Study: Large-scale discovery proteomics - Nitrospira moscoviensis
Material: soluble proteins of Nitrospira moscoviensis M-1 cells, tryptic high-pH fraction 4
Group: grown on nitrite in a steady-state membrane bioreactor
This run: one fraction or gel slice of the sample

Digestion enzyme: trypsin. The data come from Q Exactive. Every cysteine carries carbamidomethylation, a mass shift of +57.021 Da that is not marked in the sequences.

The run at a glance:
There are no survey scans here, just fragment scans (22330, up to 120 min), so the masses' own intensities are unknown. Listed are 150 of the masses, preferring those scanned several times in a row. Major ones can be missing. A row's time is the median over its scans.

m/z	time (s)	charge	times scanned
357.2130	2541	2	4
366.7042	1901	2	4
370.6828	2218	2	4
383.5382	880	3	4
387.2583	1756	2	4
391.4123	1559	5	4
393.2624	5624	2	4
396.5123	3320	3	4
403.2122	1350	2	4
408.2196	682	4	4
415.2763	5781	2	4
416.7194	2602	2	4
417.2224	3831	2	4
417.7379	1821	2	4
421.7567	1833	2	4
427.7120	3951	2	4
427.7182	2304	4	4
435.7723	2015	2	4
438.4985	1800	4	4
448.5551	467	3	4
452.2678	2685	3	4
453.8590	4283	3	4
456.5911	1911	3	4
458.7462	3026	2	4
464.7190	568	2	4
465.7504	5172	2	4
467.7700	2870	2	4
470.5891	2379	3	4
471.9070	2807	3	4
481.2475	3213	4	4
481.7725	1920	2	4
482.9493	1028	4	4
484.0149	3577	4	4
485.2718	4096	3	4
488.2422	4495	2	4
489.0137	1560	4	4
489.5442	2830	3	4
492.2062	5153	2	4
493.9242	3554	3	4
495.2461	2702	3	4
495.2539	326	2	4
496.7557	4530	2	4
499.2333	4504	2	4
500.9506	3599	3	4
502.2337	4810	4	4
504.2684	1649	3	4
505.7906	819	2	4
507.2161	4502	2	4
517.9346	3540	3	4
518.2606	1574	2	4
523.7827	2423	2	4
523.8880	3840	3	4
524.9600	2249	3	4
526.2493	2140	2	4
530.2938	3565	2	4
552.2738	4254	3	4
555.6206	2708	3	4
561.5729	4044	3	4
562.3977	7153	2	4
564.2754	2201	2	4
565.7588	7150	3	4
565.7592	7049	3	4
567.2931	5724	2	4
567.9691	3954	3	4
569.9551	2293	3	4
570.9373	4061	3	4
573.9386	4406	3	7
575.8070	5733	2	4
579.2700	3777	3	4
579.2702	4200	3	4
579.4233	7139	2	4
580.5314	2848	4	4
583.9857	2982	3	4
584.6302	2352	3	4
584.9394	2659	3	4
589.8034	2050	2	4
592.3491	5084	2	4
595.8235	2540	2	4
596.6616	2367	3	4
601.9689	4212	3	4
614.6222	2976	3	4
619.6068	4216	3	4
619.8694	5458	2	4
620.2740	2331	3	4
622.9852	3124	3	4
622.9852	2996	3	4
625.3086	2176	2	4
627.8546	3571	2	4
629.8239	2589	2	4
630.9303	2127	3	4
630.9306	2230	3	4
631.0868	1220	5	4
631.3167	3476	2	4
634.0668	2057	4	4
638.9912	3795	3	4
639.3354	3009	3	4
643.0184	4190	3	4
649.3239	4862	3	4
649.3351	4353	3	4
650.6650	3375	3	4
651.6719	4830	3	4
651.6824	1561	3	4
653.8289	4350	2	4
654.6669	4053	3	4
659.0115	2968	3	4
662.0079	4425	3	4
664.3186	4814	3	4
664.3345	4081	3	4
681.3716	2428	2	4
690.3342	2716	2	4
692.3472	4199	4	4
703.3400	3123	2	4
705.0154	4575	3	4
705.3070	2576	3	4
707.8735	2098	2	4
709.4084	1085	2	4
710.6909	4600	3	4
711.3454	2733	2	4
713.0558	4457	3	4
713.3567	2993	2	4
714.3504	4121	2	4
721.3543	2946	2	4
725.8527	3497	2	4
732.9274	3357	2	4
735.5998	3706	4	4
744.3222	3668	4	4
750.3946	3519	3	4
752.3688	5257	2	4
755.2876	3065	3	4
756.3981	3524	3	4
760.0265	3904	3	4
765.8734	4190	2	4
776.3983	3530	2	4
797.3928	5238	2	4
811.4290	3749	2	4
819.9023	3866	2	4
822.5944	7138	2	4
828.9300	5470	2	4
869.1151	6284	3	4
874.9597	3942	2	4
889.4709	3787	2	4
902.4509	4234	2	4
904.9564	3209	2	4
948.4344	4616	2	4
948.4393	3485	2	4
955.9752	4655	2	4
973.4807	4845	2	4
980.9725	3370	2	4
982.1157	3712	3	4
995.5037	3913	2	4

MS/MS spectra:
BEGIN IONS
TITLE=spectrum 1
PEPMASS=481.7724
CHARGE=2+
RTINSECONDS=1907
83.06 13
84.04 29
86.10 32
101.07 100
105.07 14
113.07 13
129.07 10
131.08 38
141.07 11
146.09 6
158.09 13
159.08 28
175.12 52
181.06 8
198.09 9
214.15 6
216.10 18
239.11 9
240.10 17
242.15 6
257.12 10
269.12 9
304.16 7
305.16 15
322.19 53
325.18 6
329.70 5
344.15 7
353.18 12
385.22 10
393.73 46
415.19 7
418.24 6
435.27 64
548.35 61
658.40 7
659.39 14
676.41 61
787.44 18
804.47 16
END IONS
Peak labels: 175.12 y_1 +R, 322.19 y_2 +F, 435.27 y_3 +I, 548.35 y_4 +I, 676.41 y_5 +Q, 804.47 y_6 +Q, 159.08 b_2 +AS, 415.19 b_4 +QQ, 158.09 y_1-NH3, 305.16 y_2-NH3, 418.24 y_3-NH3, 659.39 y_5-NH3, 787.44 y_6-NH3, 141.07 b_2-H2O, 269.12 b_3-H2O, 131.08 a_2, 198.09 int(SQ-H2O), 214.15 int(QI-CO), 216.10 int(SQ), 242.15 int(QI), 257.12 int(QQ), 344.15 int(SQQ), 84.04 immonium Q-NH3, 86.10 immonium L/I, 101.07 immonium Q
What it could be:
#1 ASQQIIFR 99%
Protein: Putative Nitrite oxidoreductase, beta subunit (NITMOv2_4533, A0A0K2GJX9)

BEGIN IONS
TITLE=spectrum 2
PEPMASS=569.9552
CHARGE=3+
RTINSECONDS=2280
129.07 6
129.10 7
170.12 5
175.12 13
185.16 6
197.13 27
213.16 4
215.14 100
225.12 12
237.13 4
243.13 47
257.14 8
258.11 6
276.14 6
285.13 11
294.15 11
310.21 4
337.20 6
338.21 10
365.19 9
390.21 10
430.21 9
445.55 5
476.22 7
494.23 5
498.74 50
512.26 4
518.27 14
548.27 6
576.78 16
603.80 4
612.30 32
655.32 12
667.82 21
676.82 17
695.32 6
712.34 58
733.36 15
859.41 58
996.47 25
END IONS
Peak labels: 175.12 y_1 +R, 390.21 y_3 +TN, 518.27 y_4 +Q, 655.32 y_5 +H, 712.34 y_6 +G, 859.41 y_7 +F, 430.21 y_7(2+), 996.47 y_8 +H, 498.74 y_8(2+), 548.27 y_9(2+) +V, 576.78 y_10(2+) +G, 612.30 y_11(2+) +A, 676.82 y_12(2+) +E, 733.36 y_13(2+) +L, 243.13 b_2 +EL, 695.32 y_6-NH3, 667.82 y_12-H2O(2+), 225.12 b_2-H2O, 338.21 b_3-H2O, 215.14 a_2, 129.07 int(AG), 237.13 int(VH), 257.14 int(HF-CO), 258.11 int(EAG), 285.13 int(HF), 294.15 int(GVH), 365.19 int(AGVH)
What it could be:
#1 ELLEAGVHFGHQTNR 99%
Protein: Small ribosomal subunit protein uS2 (rpsB, A0A0K2GB56)

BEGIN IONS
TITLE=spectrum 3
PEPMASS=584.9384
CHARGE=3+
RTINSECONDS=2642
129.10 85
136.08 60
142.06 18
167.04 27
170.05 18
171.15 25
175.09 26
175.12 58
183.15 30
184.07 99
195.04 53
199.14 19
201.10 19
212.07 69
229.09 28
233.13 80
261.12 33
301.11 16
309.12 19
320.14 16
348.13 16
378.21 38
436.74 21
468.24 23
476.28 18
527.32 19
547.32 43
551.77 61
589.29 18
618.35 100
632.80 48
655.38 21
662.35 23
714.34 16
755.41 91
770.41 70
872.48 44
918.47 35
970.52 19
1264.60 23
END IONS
Peak labels: 175.12 y_1 +R, 476.28 y_4 +TTV, 547.32 y_5 +A, 618.35 y_6 +A, 755.41 y_7 +H, 378.21 y_7(2+), 918.47 y_8 +Y, 589.29 y_10(2+) +GW(+15.99), 1264.60 y_11 +S, 632.80 y_11(2+), 714.34 y_12(2+) +Y, 229.09 b_2 +NN, 551.77 y_9-H2O(2+), 212.07 b_2-NH3, 309.12 b_3-NH3, 201.10 a_2, 233.13 int(PY-CO), 261.12 int(PY), 136.08 immonium Y
What it could be:
#1 NNPYSGW(+15.99)YHAATTVR 75%
Protein: Uncharacterized protein (NITMOv2_4476, A0A0K2GIT2), if the peptide is right

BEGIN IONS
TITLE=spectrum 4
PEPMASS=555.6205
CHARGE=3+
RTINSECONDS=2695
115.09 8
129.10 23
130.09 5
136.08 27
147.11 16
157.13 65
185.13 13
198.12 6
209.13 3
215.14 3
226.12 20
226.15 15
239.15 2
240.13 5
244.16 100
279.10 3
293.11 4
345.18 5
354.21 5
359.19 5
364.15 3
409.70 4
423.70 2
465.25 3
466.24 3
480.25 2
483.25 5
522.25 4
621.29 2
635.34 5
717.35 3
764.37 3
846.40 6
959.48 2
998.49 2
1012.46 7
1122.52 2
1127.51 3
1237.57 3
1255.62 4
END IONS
Peak labels: 147.11 y_1 +K, 244.16 y_2 +P, 359.19 y_3 +D, 522.25 y_4 +Y, 635.34 y_5 +L, 764.37 y_6 +E, 998.49 y_8 +AY, 1127.51 y_9 +E, 1255.62 y_10 +K, 185.13 b_2 +AI, 129.10 y_1-H2O, 130.09 y_1-NH3, 226.15 y_2-H2O, 157.13 a_2, 198.12 int(PQ-CO), 226.12 int(PQ), 279.10 int(YD), 293.11 int(YE), 354.21 int(PQK), 364.15 int(EAY), 483.25 int(PQKE), 717.35 int(PQKEAY), 136.08 immonium Y
What it could be:
#1 AIPQKEAYELYDPK 99%
Protein: Alginate export domain-containing protein (NITMOv2_4425, A0A0K2GIM6)

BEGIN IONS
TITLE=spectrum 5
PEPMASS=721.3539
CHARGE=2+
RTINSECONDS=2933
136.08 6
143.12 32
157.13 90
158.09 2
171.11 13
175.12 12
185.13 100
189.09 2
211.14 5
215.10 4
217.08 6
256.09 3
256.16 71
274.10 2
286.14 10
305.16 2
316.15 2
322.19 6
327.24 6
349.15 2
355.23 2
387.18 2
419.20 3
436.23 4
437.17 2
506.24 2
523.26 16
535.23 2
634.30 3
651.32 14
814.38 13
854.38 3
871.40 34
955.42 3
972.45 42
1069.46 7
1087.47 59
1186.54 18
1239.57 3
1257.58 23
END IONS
Peak labels: 175.12 y_1 +R, 322.19 y_2 +F, 436.23 y_3 +N, 523.26 y_4 +S, 651.32 y_5 +Q, 814.38 y_6 +Y, 871.40 y_7 +G, 972.45 y_8 +T, 1087.47 y_9 +D, 1186.54 y_10 +V, 1257.58 y_11 +A, 185.13 b_2 +AI, 256.16 b_3 +A, 355.23 b_4 +V, 158.09 y_1-NH3, 305.16 y_2-NH3, 419.20 y_3-NH3, 506.24 y_4-NH3, 854.38 y_7-NH3, 955.42 y_8-NH3, 1069.46 y_9-H2O, 535.23 y_9-H2O(2+), 1239.57 y_11-H2O, 157.13 a_2, 327.24 a_4, 143.12 int(AV-CO), 171.11 int(AV), 189.09 int(DT-CO), 215.10 int(VD), 217.08 int(DT), 256.09 int(DTG-H2O), 274.10 int(DTG), 286.14 int(AVD), 316.15 int(VDT), 349.15 int(GYQ), 387.18 int(AVDT), 437.17 int(DTGY), 136.08 immonium Y
What it could be:
#1 AIAVDTGYQSNFR 99%
Protein: Putative Nitrite oxidoreductase, alpha subunit (NITMOv2_4538, A0A0K2GJY5)

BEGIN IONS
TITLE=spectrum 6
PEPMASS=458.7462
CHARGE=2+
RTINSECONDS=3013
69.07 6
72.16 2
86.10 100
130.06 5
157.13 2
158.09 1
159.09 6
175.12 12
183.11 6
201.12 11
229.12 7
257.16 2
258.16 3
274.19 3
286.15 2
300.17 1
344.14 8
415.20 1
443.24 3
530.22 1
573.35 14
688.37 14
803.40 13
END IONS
Peak labels: 175.12 y_1 +R, 274.19 y_2 +V, 573.35 y_4 +IW, 688.37 y_5 +D, 803.40 y_6 +D, 229.12 b_2 +ID, 344.14 b_3 +D, 158.09 y_1-NH3, 257.16 y_2-NH3, 443.24 y_3-NH3, 201.12 a_2, 258.16 int(WV-CO), 286.15 int(WV), 300.17 int(IW), 415.20 int(DIW), 530.22 int(DDIW), 86.10 immonium L/I, 159.09 immonium W
What it could be:
#1 IDDIWVR 99%
Protein: Putative Nitrite oxidoreductase, cytochrome c containing membrane subunit (NITMOv2_3640, A0A0K2GHE3)

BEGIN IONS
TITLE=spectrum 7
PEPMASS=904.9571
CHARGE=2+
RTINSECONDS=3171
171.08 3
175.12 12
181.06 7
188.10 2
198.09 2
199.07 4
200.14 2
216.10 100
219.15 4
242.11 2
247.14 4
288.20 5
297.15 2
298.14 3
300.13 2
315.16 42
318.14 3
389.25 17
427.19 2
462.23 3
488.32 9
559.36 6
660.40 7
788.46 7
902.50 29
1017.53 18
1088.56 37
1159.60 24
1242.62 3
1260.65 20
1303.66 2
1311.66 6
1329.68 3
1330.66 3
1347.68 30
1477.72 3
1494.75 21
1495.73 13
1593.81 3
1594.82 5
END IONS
Peak labels: 175.12 y_1 +R, 288.20 y_2 +I, 389.25 y_3 +T, 488.32 y_4 +V, 559.36 y_5 +A, 660.40 y_6 +T, 788.46 y_7 +Q, 902.50 y_8 +N, 1017.53 y_9 +D, 1088.56 y_10 +A, 1159.60 y_11 +A, 1260.65 y_12 +T, 1347.68 y_13 +S, 1494.75 y_14 +F, 1593.81 y_15 +V, 216.10 b_2 +SQ, 315.16 b_3 +V, 462.23 b_4 +F, 1329.68 y_13-H2O, 1330.66 y_13-NH3, 1477.72 y_14-NH3, 198.09 b_2-H2O, 199.07 b_2-NH3, 297.15 b_3-H2O, 298.14 b_3-NH3, 188.10 a_2, 219.15 int(VF-CO), 247.14 int(VF), 1594.82 y_15 13C
What it could be:
#1 SQVFSTAADNQTAVTIR 99%
Protein: Chaperone protein DnaK (dnaK, A0A0K2GDF1)

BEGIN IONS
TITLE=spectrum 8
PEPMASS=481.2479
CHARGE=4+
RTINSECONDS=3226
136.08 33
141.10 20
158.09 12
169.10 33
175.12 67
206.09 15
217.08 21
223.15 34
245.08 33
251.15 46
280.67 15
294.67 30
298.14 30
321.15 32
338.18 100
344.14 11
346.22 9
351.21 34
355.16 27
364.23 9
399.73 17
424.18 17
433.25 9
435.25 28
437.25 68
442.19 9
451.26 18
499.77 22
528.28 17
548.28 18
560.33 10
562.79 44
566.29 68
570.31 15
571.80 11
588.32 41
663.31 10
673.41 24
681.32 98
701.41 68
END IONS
Peak labels: 175.12 y_1 +R, 338.18 y_2 +Y, 437.25 y_3 +V, 566.29 y_4 +E, 681.32 y_5 +D, 251.15 b_2 +HL, 364.23 b_3 +L, 451.26 b_4 +S, 588.32 b_5 +H, 294.67 b_5(2+), 701.41 b_6 +L, 351.21 b_6(2+), 399.73 b_7(2+) +P, 435.25 b_8(2+) +A, 499.77 b_9(2+) +E, 528.28 b_10(2+) +G, 571.80 b_11(2+) +S, 158.09 y_1-NH3, 321.15 y_2-NH3, 548.28 y_4-H2O, 663.31 y_5-H2O, 346.22 b_3-H2O, 433.25 b_4-H2O, 570.31 b_5-H2O, 562.79 b_11-H2O(2+), 223.15 a_2, 560.33 a_5, 673.41 a_6, 141.10 int(PA-CO), 169.10 int(PA), 217.08 int(DE-CO), 245.08 int(DE), 298.14 int(PAE), 344.14 int(VDE), 355.16 int(PAEG), 442.19 int(PAEGS), 136.08 immonium Y
What it could be:
#1 HLLSHLPAEGSVDEVYR 99%
Protein: Adenylate kinase (adk, A0A0K2G9N7)

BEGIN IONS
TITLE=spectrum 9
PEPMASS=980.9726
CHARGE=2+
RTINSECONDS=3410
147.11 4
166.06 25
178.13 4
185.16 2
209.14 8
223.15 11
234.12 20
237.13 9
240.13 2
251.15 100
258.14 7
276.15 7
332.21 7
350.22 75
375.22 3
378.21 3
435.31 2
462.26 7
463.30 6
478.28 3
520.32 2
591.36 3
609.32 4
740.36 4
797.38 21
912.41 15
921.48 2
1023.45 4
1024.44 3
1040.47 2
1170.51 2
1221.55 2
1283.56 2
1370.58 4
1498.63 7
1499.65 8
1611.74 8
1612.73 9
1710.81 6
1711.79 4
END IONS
Peak labels: 147.11 y_1 +K, 276.15 y_2 +E, 375.22 y_3 +V, 462.26 y_4 +S, 609.32 y_5 +F, 740.36 y_6 +M, 797.38 y_7 +G, 912.41 y_8 +N(+0.98), 1040.47 y_9 +Q, 1283.56 y_11 +NE, 1370.58 y_12 +S, 1498.63 y_14 +GA, 1611.74 y_15 +I, 1710.81 y_16 +V, 251.15 b_2 +IH, 350.22 b_3 +V, 463.30 b_4 +I, 520.32 b_5 +G, 591.36 b_6 +A, 921.48 b_9 +SNE, 258.14 y_2-H2O, 1023.45 y_9-NH3, 332.21 b_3-H2O, 223.15 a_2, 435.31 a_4, 209.14 int(HV-CO), 237.13 int(HV), 1499.65 y_14 13C, 1612.73 y_15 13C
What it could be:
#1 IHVIGASNEQN(+0.98)GMFSVEK 99%
Protein: Plastocyanin-like domain-containing protein (NITMOv2_3660, A0A0K2GHG0)

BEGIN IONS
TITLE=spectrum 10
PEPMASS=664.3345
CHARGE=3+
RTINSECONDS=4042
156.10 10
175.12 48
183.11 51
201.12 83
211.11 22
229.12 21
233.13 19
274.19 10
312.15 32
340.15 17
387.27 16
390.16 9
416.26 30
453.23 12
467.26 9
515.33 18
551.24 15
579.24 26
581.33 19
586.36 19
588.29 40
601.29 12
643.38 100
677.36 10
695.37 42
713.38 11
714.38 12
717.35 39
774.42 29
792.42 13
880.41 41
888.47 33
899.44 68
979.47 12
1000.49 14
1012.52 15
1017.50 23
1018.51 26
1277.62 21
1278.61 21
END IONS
Peak labels: 175.12 y_1 +R, 416.26 y_4 +GIA, 717.35 y_7 +GED, 880.41 y_8 +Y, 979.47 y_9 +V, 588.29 b_5, 899.44 b_8 +PVD, 1012.52 b_9 +I, 312.15 int(PVD)
What it could be:
#1 RCTGLPVDIVYGEDGIAR 90%
Protein: 1-deoxy-D-xylulose 5-phosphate reductoisomerase (dxr, A0A0K2GA35)
Probably co-isolated: EVELKNPYENMGAQLVR (3+), giving 229.12 b_2, 274.19 y_2, 387.27 y_3, 515.33 y_4, 586.36 y_5, 643.38 y_6, 713.38 b_6, 774.42 y_7, 888.47 y_8, 1017.50 y_9, 1277.62 y_11

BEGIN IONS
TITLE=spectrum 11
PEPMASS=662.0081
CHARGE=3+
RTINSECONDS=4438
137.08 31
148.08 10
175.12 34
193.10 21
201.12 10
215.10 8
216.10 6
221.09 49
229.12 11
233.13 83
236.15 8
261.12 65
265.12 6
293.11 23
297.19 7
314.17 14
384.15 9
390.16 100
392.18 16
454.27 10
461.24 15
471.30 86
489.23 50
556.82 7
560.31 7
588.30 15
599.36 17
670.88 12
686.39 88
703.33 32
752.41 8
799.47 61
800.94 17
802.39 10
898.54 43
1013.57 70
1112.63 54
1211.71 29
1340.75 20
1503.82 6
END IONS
Peak labels: 175.12 y_1 +R, 471.30 y_4 +PAK, 236.15 y_4(2+), 599.36 y_5 +Q, 686.39 y_6 +S, 799.47 y_7 +L, 898.54 y_8 +V, 1013.57 y_9 +D, 1112.63 y_10 +V, 556.82 y_10(2+), 1211.71 y_11 +V, 1340.75 y_12 +E, 670.88 y_12(2+), 1503.82 y_13 +Y, 752.41 y_13(2+), 800.94 y_14(2+) +P, 221.09 b_2 +YG, 384.15 b_3 +Y, 454.27 y_4-NH3, 193.10 a_2, 201.12 int(LS), 215.10 int(VD), 216.10 int(SQ), 229.12 int(EV), 233.13 int(YP-CO), 261.12 int(YP), 265.12 int(YE-CO), 293.11 int(YE), 297.19 int(PAK), 314.17 int(VVD), 390.16 int(PYE), 392.18 int(YEV), 489.23 int(PYEV), 588.30 int(PYEVV), 703.33 int(PYEVVD)
What it could be:
#1 YGYPYEVVDVLSQPAKR 99%
Protein: Glutaredoxin (grxD, A0A0K2GHQ0)

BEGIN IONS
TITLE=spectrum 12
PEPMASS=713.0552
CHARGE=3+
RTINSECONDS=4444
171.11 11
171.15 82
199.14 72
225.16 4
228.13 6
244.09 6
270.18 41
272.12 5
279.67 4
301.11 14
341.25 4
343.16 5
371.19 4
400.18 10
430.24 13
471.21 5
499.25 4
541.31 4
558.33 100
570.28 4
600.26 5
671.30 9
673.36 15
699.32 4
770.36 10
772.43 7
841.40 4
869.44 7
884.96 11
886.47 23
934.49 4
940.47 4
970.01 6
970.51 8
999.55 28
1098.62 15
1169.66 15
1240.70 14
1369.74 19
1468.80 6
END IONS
Peak labels: 558.33 y_5, 279.67 y_5(2+), 673.36 y_6 +D, 772.43 y_7 +V, 886.47 y_8 +N, 999.55 y_9 +L, 1098.62 y_10 +V, 1169.66 y_11 +A, 1240.70 y_12 +A, 1369.74 y_13 +E, 1468.80 y_14 +V, 884.96 y_17(2+) +GDQ, 934.49 y_18(2+) +V, 970.01 y_19(2+) +A, 199.14 b_2 +VV, 270.18 b_3 +A, 869.44 y_8-NH3, 171.15 a_2, 171.11 int(VA), 228.13 int(QV), 244.09 int(DQ), 272.12 int(VGD), 301.11 int(GDQ), 343.16 int(DQV), 371.19 int(VEAA), 400.18 int(VGDQ), 970.51 y_19(2+) 13C
What it could be:
#1 VVAVGDQVEAAVLNVDPASRK 99%
Protein: Small ribosomal subunit protein bS1 (rpsA, A0A0K2G782)

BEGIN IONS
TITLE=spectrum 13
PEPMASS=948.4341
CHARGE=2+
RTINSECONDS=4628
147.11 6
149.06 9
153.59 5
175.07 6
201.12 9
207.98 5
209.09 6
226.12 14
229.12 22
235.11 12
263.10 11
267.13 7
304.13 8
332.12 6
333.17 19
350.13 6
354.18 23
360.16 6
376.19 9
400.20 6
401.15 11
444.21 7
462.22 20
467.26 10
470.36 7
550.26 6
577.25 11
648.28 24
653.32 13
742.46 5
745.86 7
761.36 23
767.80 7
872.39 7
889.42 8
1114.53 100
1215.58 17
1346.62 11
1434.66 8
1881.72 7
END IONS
Peak labels: 147.11 y_1 +K, 333.17 y_3 +GE, 462.22 y_4 +E, 577.25 y_5 +D, 648.28 y_6 +A, 761.36 y_7 +L, 889.42 y_8 +Q, 1114.53 y_10 +PQ, 1215.58 y_11 +T, 1346.62 y_12 +M, 229.12 b_2 +LD, 376.19 b_3 +F, 550.26 b_5 +SS, 1434.66 b_13, 444.21 y_4-H2O, 872.39 y_8-NH3, 201.12 a_2, 175.07 int(SS), 226.12 int(PQ), 235.11 int(FS), 263.10 int(DF), 332.12 int(DFS-H2O), 350.13 int(DFS), 354.18 int(PQQ), 467.26 int(PQQL), 653.32 int(PQQLAD)
What it could be:
#1 LDFSSMTPQQLADEGEK 99%
Protein: Putative dihem cytochrome c (NITMOv2_3642, A0A0K2GGR8)

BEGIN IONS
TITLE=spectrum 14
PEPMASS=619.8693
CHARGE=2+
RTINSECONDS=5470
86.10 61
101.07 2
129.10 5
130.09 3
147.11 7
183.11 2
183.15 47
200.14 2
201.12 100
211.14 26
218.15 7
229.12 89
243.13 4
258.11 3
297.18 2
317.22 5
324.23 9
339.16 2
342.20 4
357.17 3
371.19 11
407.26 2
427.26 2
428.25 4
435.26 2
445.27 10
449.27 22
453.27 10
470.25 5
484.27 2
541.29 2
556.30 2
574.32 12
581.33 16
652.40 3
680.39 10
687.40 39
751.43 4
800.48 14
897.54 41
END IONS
Peak labels: 147.11 y_1 +K, 218.15 y_2 +A, 317.22 y_3 +V, 445.27 y_4 +Q, 574.32 y_5 +E, 687.40 y_6 +L, 800.48 y_7 +I, 897.54 y_8 +P, 449.27 y_8(2+), 229.12 b_2 +DL, 342.20 b_3 +L, 129.10 y_1-H2O, 130.09 y_1-NH3, 200.14 y_2-H2O, 427.26 y_4-H2O, 556.30 y_5-H2O, 201.12 a_2, 183.15 int(LP-CO), 211.14 int(LP), 243.13 int(LE), 258.11 int(EQ), 324.23 int(LLP), 339.16 int(EQV-H2O), 357.17 int(EQV), 371.19 int(LEQ), 453.27 int(PILE), 484.27 int(ILEQ), 581.33 int(PILEQ), 680.39 int(PILEQV), 86.10 immonium L/I, 101.07 immonium Q
What it could be:
#1 DLLPILEQVAK 99%
Protein: Chaperonin GroEL (groEL, A0A0K2G9S5)

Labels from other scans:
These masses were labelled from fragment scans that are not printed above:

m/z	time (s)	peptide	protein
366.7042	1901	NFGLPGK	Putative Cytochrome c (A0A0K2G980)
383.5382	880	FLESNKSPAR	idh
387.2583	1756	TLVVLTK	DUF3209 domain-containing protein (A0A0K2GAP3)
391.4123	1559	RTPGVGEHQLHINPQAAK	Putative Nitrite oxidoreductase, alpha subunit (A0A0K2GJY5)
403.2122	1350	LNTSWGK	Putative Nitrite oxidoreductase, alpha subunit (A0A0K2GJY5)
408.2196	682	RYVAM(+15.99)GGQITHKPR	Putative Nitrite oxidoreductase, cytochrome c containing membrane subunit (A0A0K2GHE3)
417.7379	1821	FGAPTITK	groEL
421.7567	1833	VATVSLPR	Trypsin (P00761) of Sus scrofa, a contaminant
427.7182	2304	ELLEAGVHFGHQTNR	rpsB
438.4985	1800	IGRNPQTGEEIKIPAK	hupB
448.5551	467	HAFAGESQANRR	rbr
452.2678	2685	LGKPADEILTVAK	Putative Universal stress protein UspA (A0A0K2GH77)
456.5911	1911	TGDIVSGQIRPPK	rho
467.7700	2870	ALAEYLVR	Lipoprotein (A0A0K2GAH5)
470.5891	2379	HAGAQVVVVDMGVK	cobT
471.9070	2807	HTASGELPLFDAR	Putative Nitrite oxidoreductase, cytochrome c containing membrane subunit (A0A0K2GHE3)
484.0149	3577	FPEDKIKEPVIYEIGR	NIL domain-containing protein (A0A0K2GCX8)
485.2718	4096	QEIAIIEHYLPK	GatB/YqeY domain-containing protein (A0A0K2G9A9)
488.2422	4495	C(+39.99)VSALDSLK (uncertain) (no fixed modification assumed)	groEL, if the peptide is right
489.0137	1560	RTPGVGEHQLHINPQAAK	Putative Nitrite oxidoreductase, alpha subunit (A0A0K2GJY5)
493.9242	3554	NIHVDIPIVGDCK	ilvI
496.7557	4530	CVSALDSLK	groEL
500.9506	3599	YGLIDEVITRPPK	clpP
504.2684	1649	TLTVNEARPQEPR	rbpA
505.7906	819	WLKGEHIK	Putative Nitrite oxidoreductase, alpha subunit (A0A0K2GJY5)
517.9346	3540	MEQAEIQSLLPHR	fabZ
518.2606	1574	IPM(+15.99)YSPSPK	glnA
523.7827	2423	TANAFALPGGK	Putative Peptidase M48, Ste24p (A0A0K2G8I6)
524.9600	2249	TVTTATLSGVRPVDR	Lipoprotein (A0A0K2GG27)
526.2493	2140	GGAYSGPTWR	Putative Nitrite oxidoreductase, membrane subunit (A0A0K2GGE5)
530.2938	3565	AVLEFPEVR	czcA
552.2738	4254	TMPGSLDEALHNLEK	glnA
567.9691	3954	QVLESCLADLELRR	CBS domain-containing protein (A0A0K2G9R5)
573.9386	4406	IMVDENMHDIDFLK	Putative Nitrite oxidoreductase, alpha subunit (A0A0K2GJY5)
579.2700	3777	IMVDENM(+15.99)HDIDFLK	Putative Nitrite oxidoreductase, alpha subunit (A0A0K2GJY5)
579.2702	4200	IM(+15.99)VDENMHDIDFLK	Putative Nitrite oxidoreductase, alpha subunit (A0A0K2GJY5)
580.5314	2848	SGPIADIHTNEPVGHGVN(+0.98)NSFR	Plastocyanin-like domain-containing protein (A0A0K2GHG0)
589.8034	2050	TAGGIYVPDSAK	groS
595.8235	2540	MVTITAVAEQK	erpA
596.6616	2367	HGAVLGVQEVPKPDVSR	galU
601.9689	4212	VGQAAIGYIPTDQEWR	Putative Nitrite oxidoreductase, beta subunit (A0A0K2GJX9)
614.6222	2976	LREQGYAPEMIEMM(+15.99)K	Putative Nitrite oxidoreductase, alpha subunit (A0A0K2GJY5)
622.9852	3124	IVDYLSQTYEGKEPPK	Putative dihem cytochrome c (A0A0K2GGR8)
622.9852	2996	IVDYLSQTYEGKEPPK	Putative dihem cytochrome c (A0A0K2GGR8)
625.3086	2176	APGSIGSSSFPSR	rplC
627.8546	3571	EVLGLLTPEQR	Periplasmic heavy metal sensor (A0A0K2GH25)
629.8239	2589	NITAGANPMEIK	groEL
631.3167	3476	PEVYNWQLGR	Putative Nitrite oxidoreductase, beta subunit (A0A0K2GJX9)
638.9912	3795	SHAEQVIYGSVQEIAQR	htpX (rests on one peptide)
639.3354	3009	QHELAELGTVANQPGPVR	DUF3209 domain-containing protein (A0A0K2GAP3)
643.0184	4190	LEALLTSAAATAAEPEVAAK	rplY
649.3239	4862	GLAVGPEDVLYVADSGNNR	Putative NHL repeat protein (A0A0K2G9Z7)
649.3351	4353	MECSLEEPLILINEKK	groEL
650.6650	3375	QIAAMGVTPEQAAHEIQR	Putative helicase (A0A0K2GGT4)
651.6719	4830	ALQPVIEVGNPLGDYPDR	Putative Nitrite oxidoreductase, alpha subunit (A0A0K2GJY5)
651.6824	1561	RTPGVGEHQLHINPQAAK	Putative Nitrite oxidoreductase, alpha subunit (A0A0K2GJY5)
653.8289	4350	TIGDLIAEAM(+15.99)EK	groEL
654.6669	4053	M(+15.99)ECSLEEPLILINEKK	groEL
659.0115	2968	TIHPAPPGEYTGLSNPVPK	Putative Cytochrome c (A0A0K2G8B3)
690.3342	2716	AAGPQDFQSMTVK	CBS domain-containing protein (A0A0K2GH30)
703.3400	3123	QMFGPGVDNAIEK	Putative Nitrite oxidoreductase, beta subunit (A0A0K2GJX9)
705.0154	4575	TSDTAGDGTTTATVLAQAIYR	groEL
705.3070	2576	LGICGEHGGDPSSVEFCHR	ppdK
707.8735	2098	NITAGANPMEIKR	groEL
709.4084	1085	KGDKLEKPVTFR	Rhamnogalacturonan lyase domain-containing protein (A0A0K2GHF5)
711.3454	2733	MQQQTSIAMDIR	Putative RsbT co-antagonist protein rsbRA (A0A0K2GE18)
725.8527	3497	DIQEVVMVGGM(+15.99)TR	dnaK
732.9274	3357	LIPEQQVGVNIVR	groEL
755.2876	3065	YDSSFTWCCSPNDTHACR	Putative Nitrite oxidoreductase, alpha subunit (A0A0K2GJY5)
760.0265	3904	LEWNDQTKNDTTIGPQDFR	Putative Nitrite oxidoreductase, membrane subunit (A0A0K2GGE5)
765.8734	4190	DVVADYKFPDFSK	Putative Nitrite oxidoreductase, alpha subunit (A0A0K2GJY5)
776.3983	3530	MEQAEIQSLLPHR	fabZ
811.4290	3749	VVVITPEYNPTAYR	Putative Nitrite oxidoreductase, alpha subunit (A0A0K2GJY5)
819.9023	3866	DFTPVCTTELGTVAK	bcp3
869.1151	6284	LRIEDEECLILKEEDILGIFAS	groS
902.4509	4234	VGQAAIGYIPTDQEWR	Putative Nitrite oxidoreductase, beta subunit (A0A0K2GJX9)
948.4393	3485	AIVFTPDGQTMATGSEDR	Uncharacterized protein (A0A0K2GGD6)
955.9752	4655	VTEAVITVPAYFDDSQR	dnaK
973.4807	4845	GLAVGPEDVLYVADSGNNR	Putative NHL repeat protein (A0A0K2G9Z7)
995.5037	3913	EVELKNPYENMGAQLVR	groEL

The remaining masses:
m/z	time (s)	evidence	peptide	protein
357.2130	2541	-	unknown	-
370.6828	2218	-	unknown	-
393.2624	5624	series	likely an ethoxylated polymer, one of a series 44.026 Da apart in neutral mass	-
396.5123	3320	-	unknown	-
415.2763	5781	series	likely an ethoxylated polymer, one of a series 44.026 Da apart in neutral mass	-
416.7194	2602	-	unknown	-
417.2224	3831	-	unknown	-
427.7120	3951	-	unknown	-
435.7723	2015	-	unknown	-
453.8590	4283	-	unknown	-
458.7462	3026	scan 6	IDDIWVR	Putative Nitrite oxidoreductase, cytochrome c containing membrane subunit (A0A0K2GHE3)
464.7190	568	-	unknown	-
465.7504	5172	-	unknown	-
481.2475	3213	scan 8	HLLSHLPAEGSVDEVYR	adk
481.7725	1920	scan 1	ASQQIIFR	Putative Nitrite oxidoreductase, beta subunit (A0A0K2GJX9)
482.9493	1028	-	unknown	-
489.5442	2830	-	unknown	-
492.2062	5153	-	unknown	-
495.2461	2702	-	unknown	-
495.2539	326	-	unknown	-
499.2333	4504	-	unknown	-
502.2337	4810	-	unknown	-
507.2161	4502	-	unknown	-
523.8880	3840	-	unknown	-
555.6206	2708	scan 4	AIPQKEAYELYDPK	Alginate export domain-containing protein (A0A0K2GIM6)
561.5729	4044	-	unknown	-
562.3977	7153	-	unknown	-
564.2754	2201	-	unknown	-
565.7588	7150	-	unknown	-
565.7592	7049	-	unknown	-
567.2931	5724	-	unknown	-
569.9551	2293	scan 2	ELLEAGVHFGHQTNR	rpsB
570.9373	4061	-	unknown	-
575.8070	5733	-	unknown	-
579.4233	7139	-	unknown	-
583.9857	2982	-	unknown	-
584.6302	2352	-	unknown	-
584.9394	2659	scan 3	NNPYSGW(+15.99)YHAATTVR (uncertain)	Uncharacterized protein (A0A0K2GIT2), if the peptide is right
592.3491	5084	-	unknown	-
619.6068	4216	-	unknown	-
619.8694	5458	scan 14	DLLPILEQVAK	groEL
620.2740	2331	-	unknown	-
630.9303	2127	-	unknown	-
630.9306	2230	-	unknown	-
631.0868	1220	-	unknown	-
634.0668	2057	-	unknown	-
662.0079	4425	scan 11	YGYPYEVVDVLSQPAKR	grxD
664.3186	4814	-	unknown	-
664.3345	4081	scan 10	RCTGLPVDIVYGEDGIAR	dxr
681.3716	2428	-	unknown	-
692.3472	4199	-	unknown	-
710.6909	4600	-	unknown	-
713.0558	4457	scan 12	VVAVGDQVEAAVLNVDPASRK	rpsA
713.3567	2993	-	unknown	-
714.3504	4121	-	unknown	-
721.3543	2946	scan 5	AIAVDTGYQSNFR	Putative Nitrite oxidoreductase, alpha subunit (A0A0K2GJY5)
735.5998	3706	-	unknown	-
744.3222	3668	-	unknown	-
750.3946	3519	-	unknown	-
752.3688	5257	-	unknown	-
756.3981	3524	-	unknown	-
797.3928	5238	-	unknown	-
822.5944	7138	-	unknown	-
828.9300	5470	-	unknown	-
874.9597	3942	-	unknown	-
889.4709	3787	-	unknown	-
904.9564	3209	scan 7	SQVFSTAADNQTAVTIR	dnaK
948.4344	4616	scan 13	LDFSSMTPQQLADEGEK	Putative dihem cytochrome c (A0A0K2GGR8)
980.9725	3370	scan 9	IHVIGASNEQN(+0.98)GMFSVEK	Plastocyanin-like domain-containing protein (A0A0K2GHG0)
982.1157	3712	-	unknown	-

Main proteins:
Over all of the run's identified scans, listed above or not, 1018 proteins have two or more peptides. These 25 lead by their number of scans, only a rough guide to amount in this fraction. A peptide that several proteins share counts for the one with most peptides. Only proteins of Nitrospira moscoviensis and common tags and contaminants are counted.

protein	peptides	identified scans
Putative Nitrite oxidoreductase, alpha subunit (NITMOv2_4538, A0A0K2GJY5)	69	379
Chaperonin GroEL (groEL, A0A0K2G9S5)	60	340
Putative Nitrite oxidoreductase, beta subunit (NITMOv2_4533, A0A0K2GJX9)	34	161
Plastocyanin-like domain-containing protein (NITMOv2_3660, A0A0K2GHG0)	48	143
Uncharacterized protein (NITMOv2_1768, A0A0K2GB67)	14	106
Peroxiredoxin (bcp3, A0A0K2GCR5)	21	93
DNA-directed RNA polymerase subunit beta (rpoB, A0A0K2GAJ6)	37	82
Chaperone protein DnaK (dnaK, A0A0K2GDF1)	25	77
Isocitrate dehydrogenase [NADP] (idh, A0A0K2G8E9)	24	72
Elongation factor Tu (tufB, A0A0K2G9S8)	14	72
Putative Nitrite oxidoreductase, cytochrome c containing membrane subunit (NITMOv2_3640, A0A0K2GHE3)	14	66
Alginate export domain-containing protein (NITMOv2_4425, A0A0K2GIM6)	15	61
Putative dihem cytochrome c (NITMOv2_3642, A0A0K2GGR8)	12	61
DNA-directed RNA polymerase subunit beta' (rpoC, A0A0K2G9J9)	32	57
ATP synthase subunit beta (atpD, A0A0K2G7Z8)	18	54
Peroxiredoxin (bcp2, A0A0K2GIB3)	12	52
Rhamnogalacturonan lyase domain-containing protein (NITMOv2_3655, A0A0K2GHF5)	10	44
Glutamine synthetase (glnA, A0A0K2G9R8)	18	42
Cyanate hydratase (cynS, A0A0K2GAS4)	11	42
ATP citrate lyase, alpha subunit (aclA, A0A0K2G940)	14	38
Pyruvate, phosphate dikinase (ppdK, A0A0K2GF53)	17	37
Co-chaperonin GroES (groS, A0A0K2GAU8)	12	37
Uncharacterized protein (NITMOv2_4475, A0A0K2GIZ3)	10	36
DUF3209 domain-containing protein (NITMOv2_1591, A0A0K2GAP3)	6	35
Uncharacterized protein (NITMOv2_4476, A0A0K2GIT2)	8	34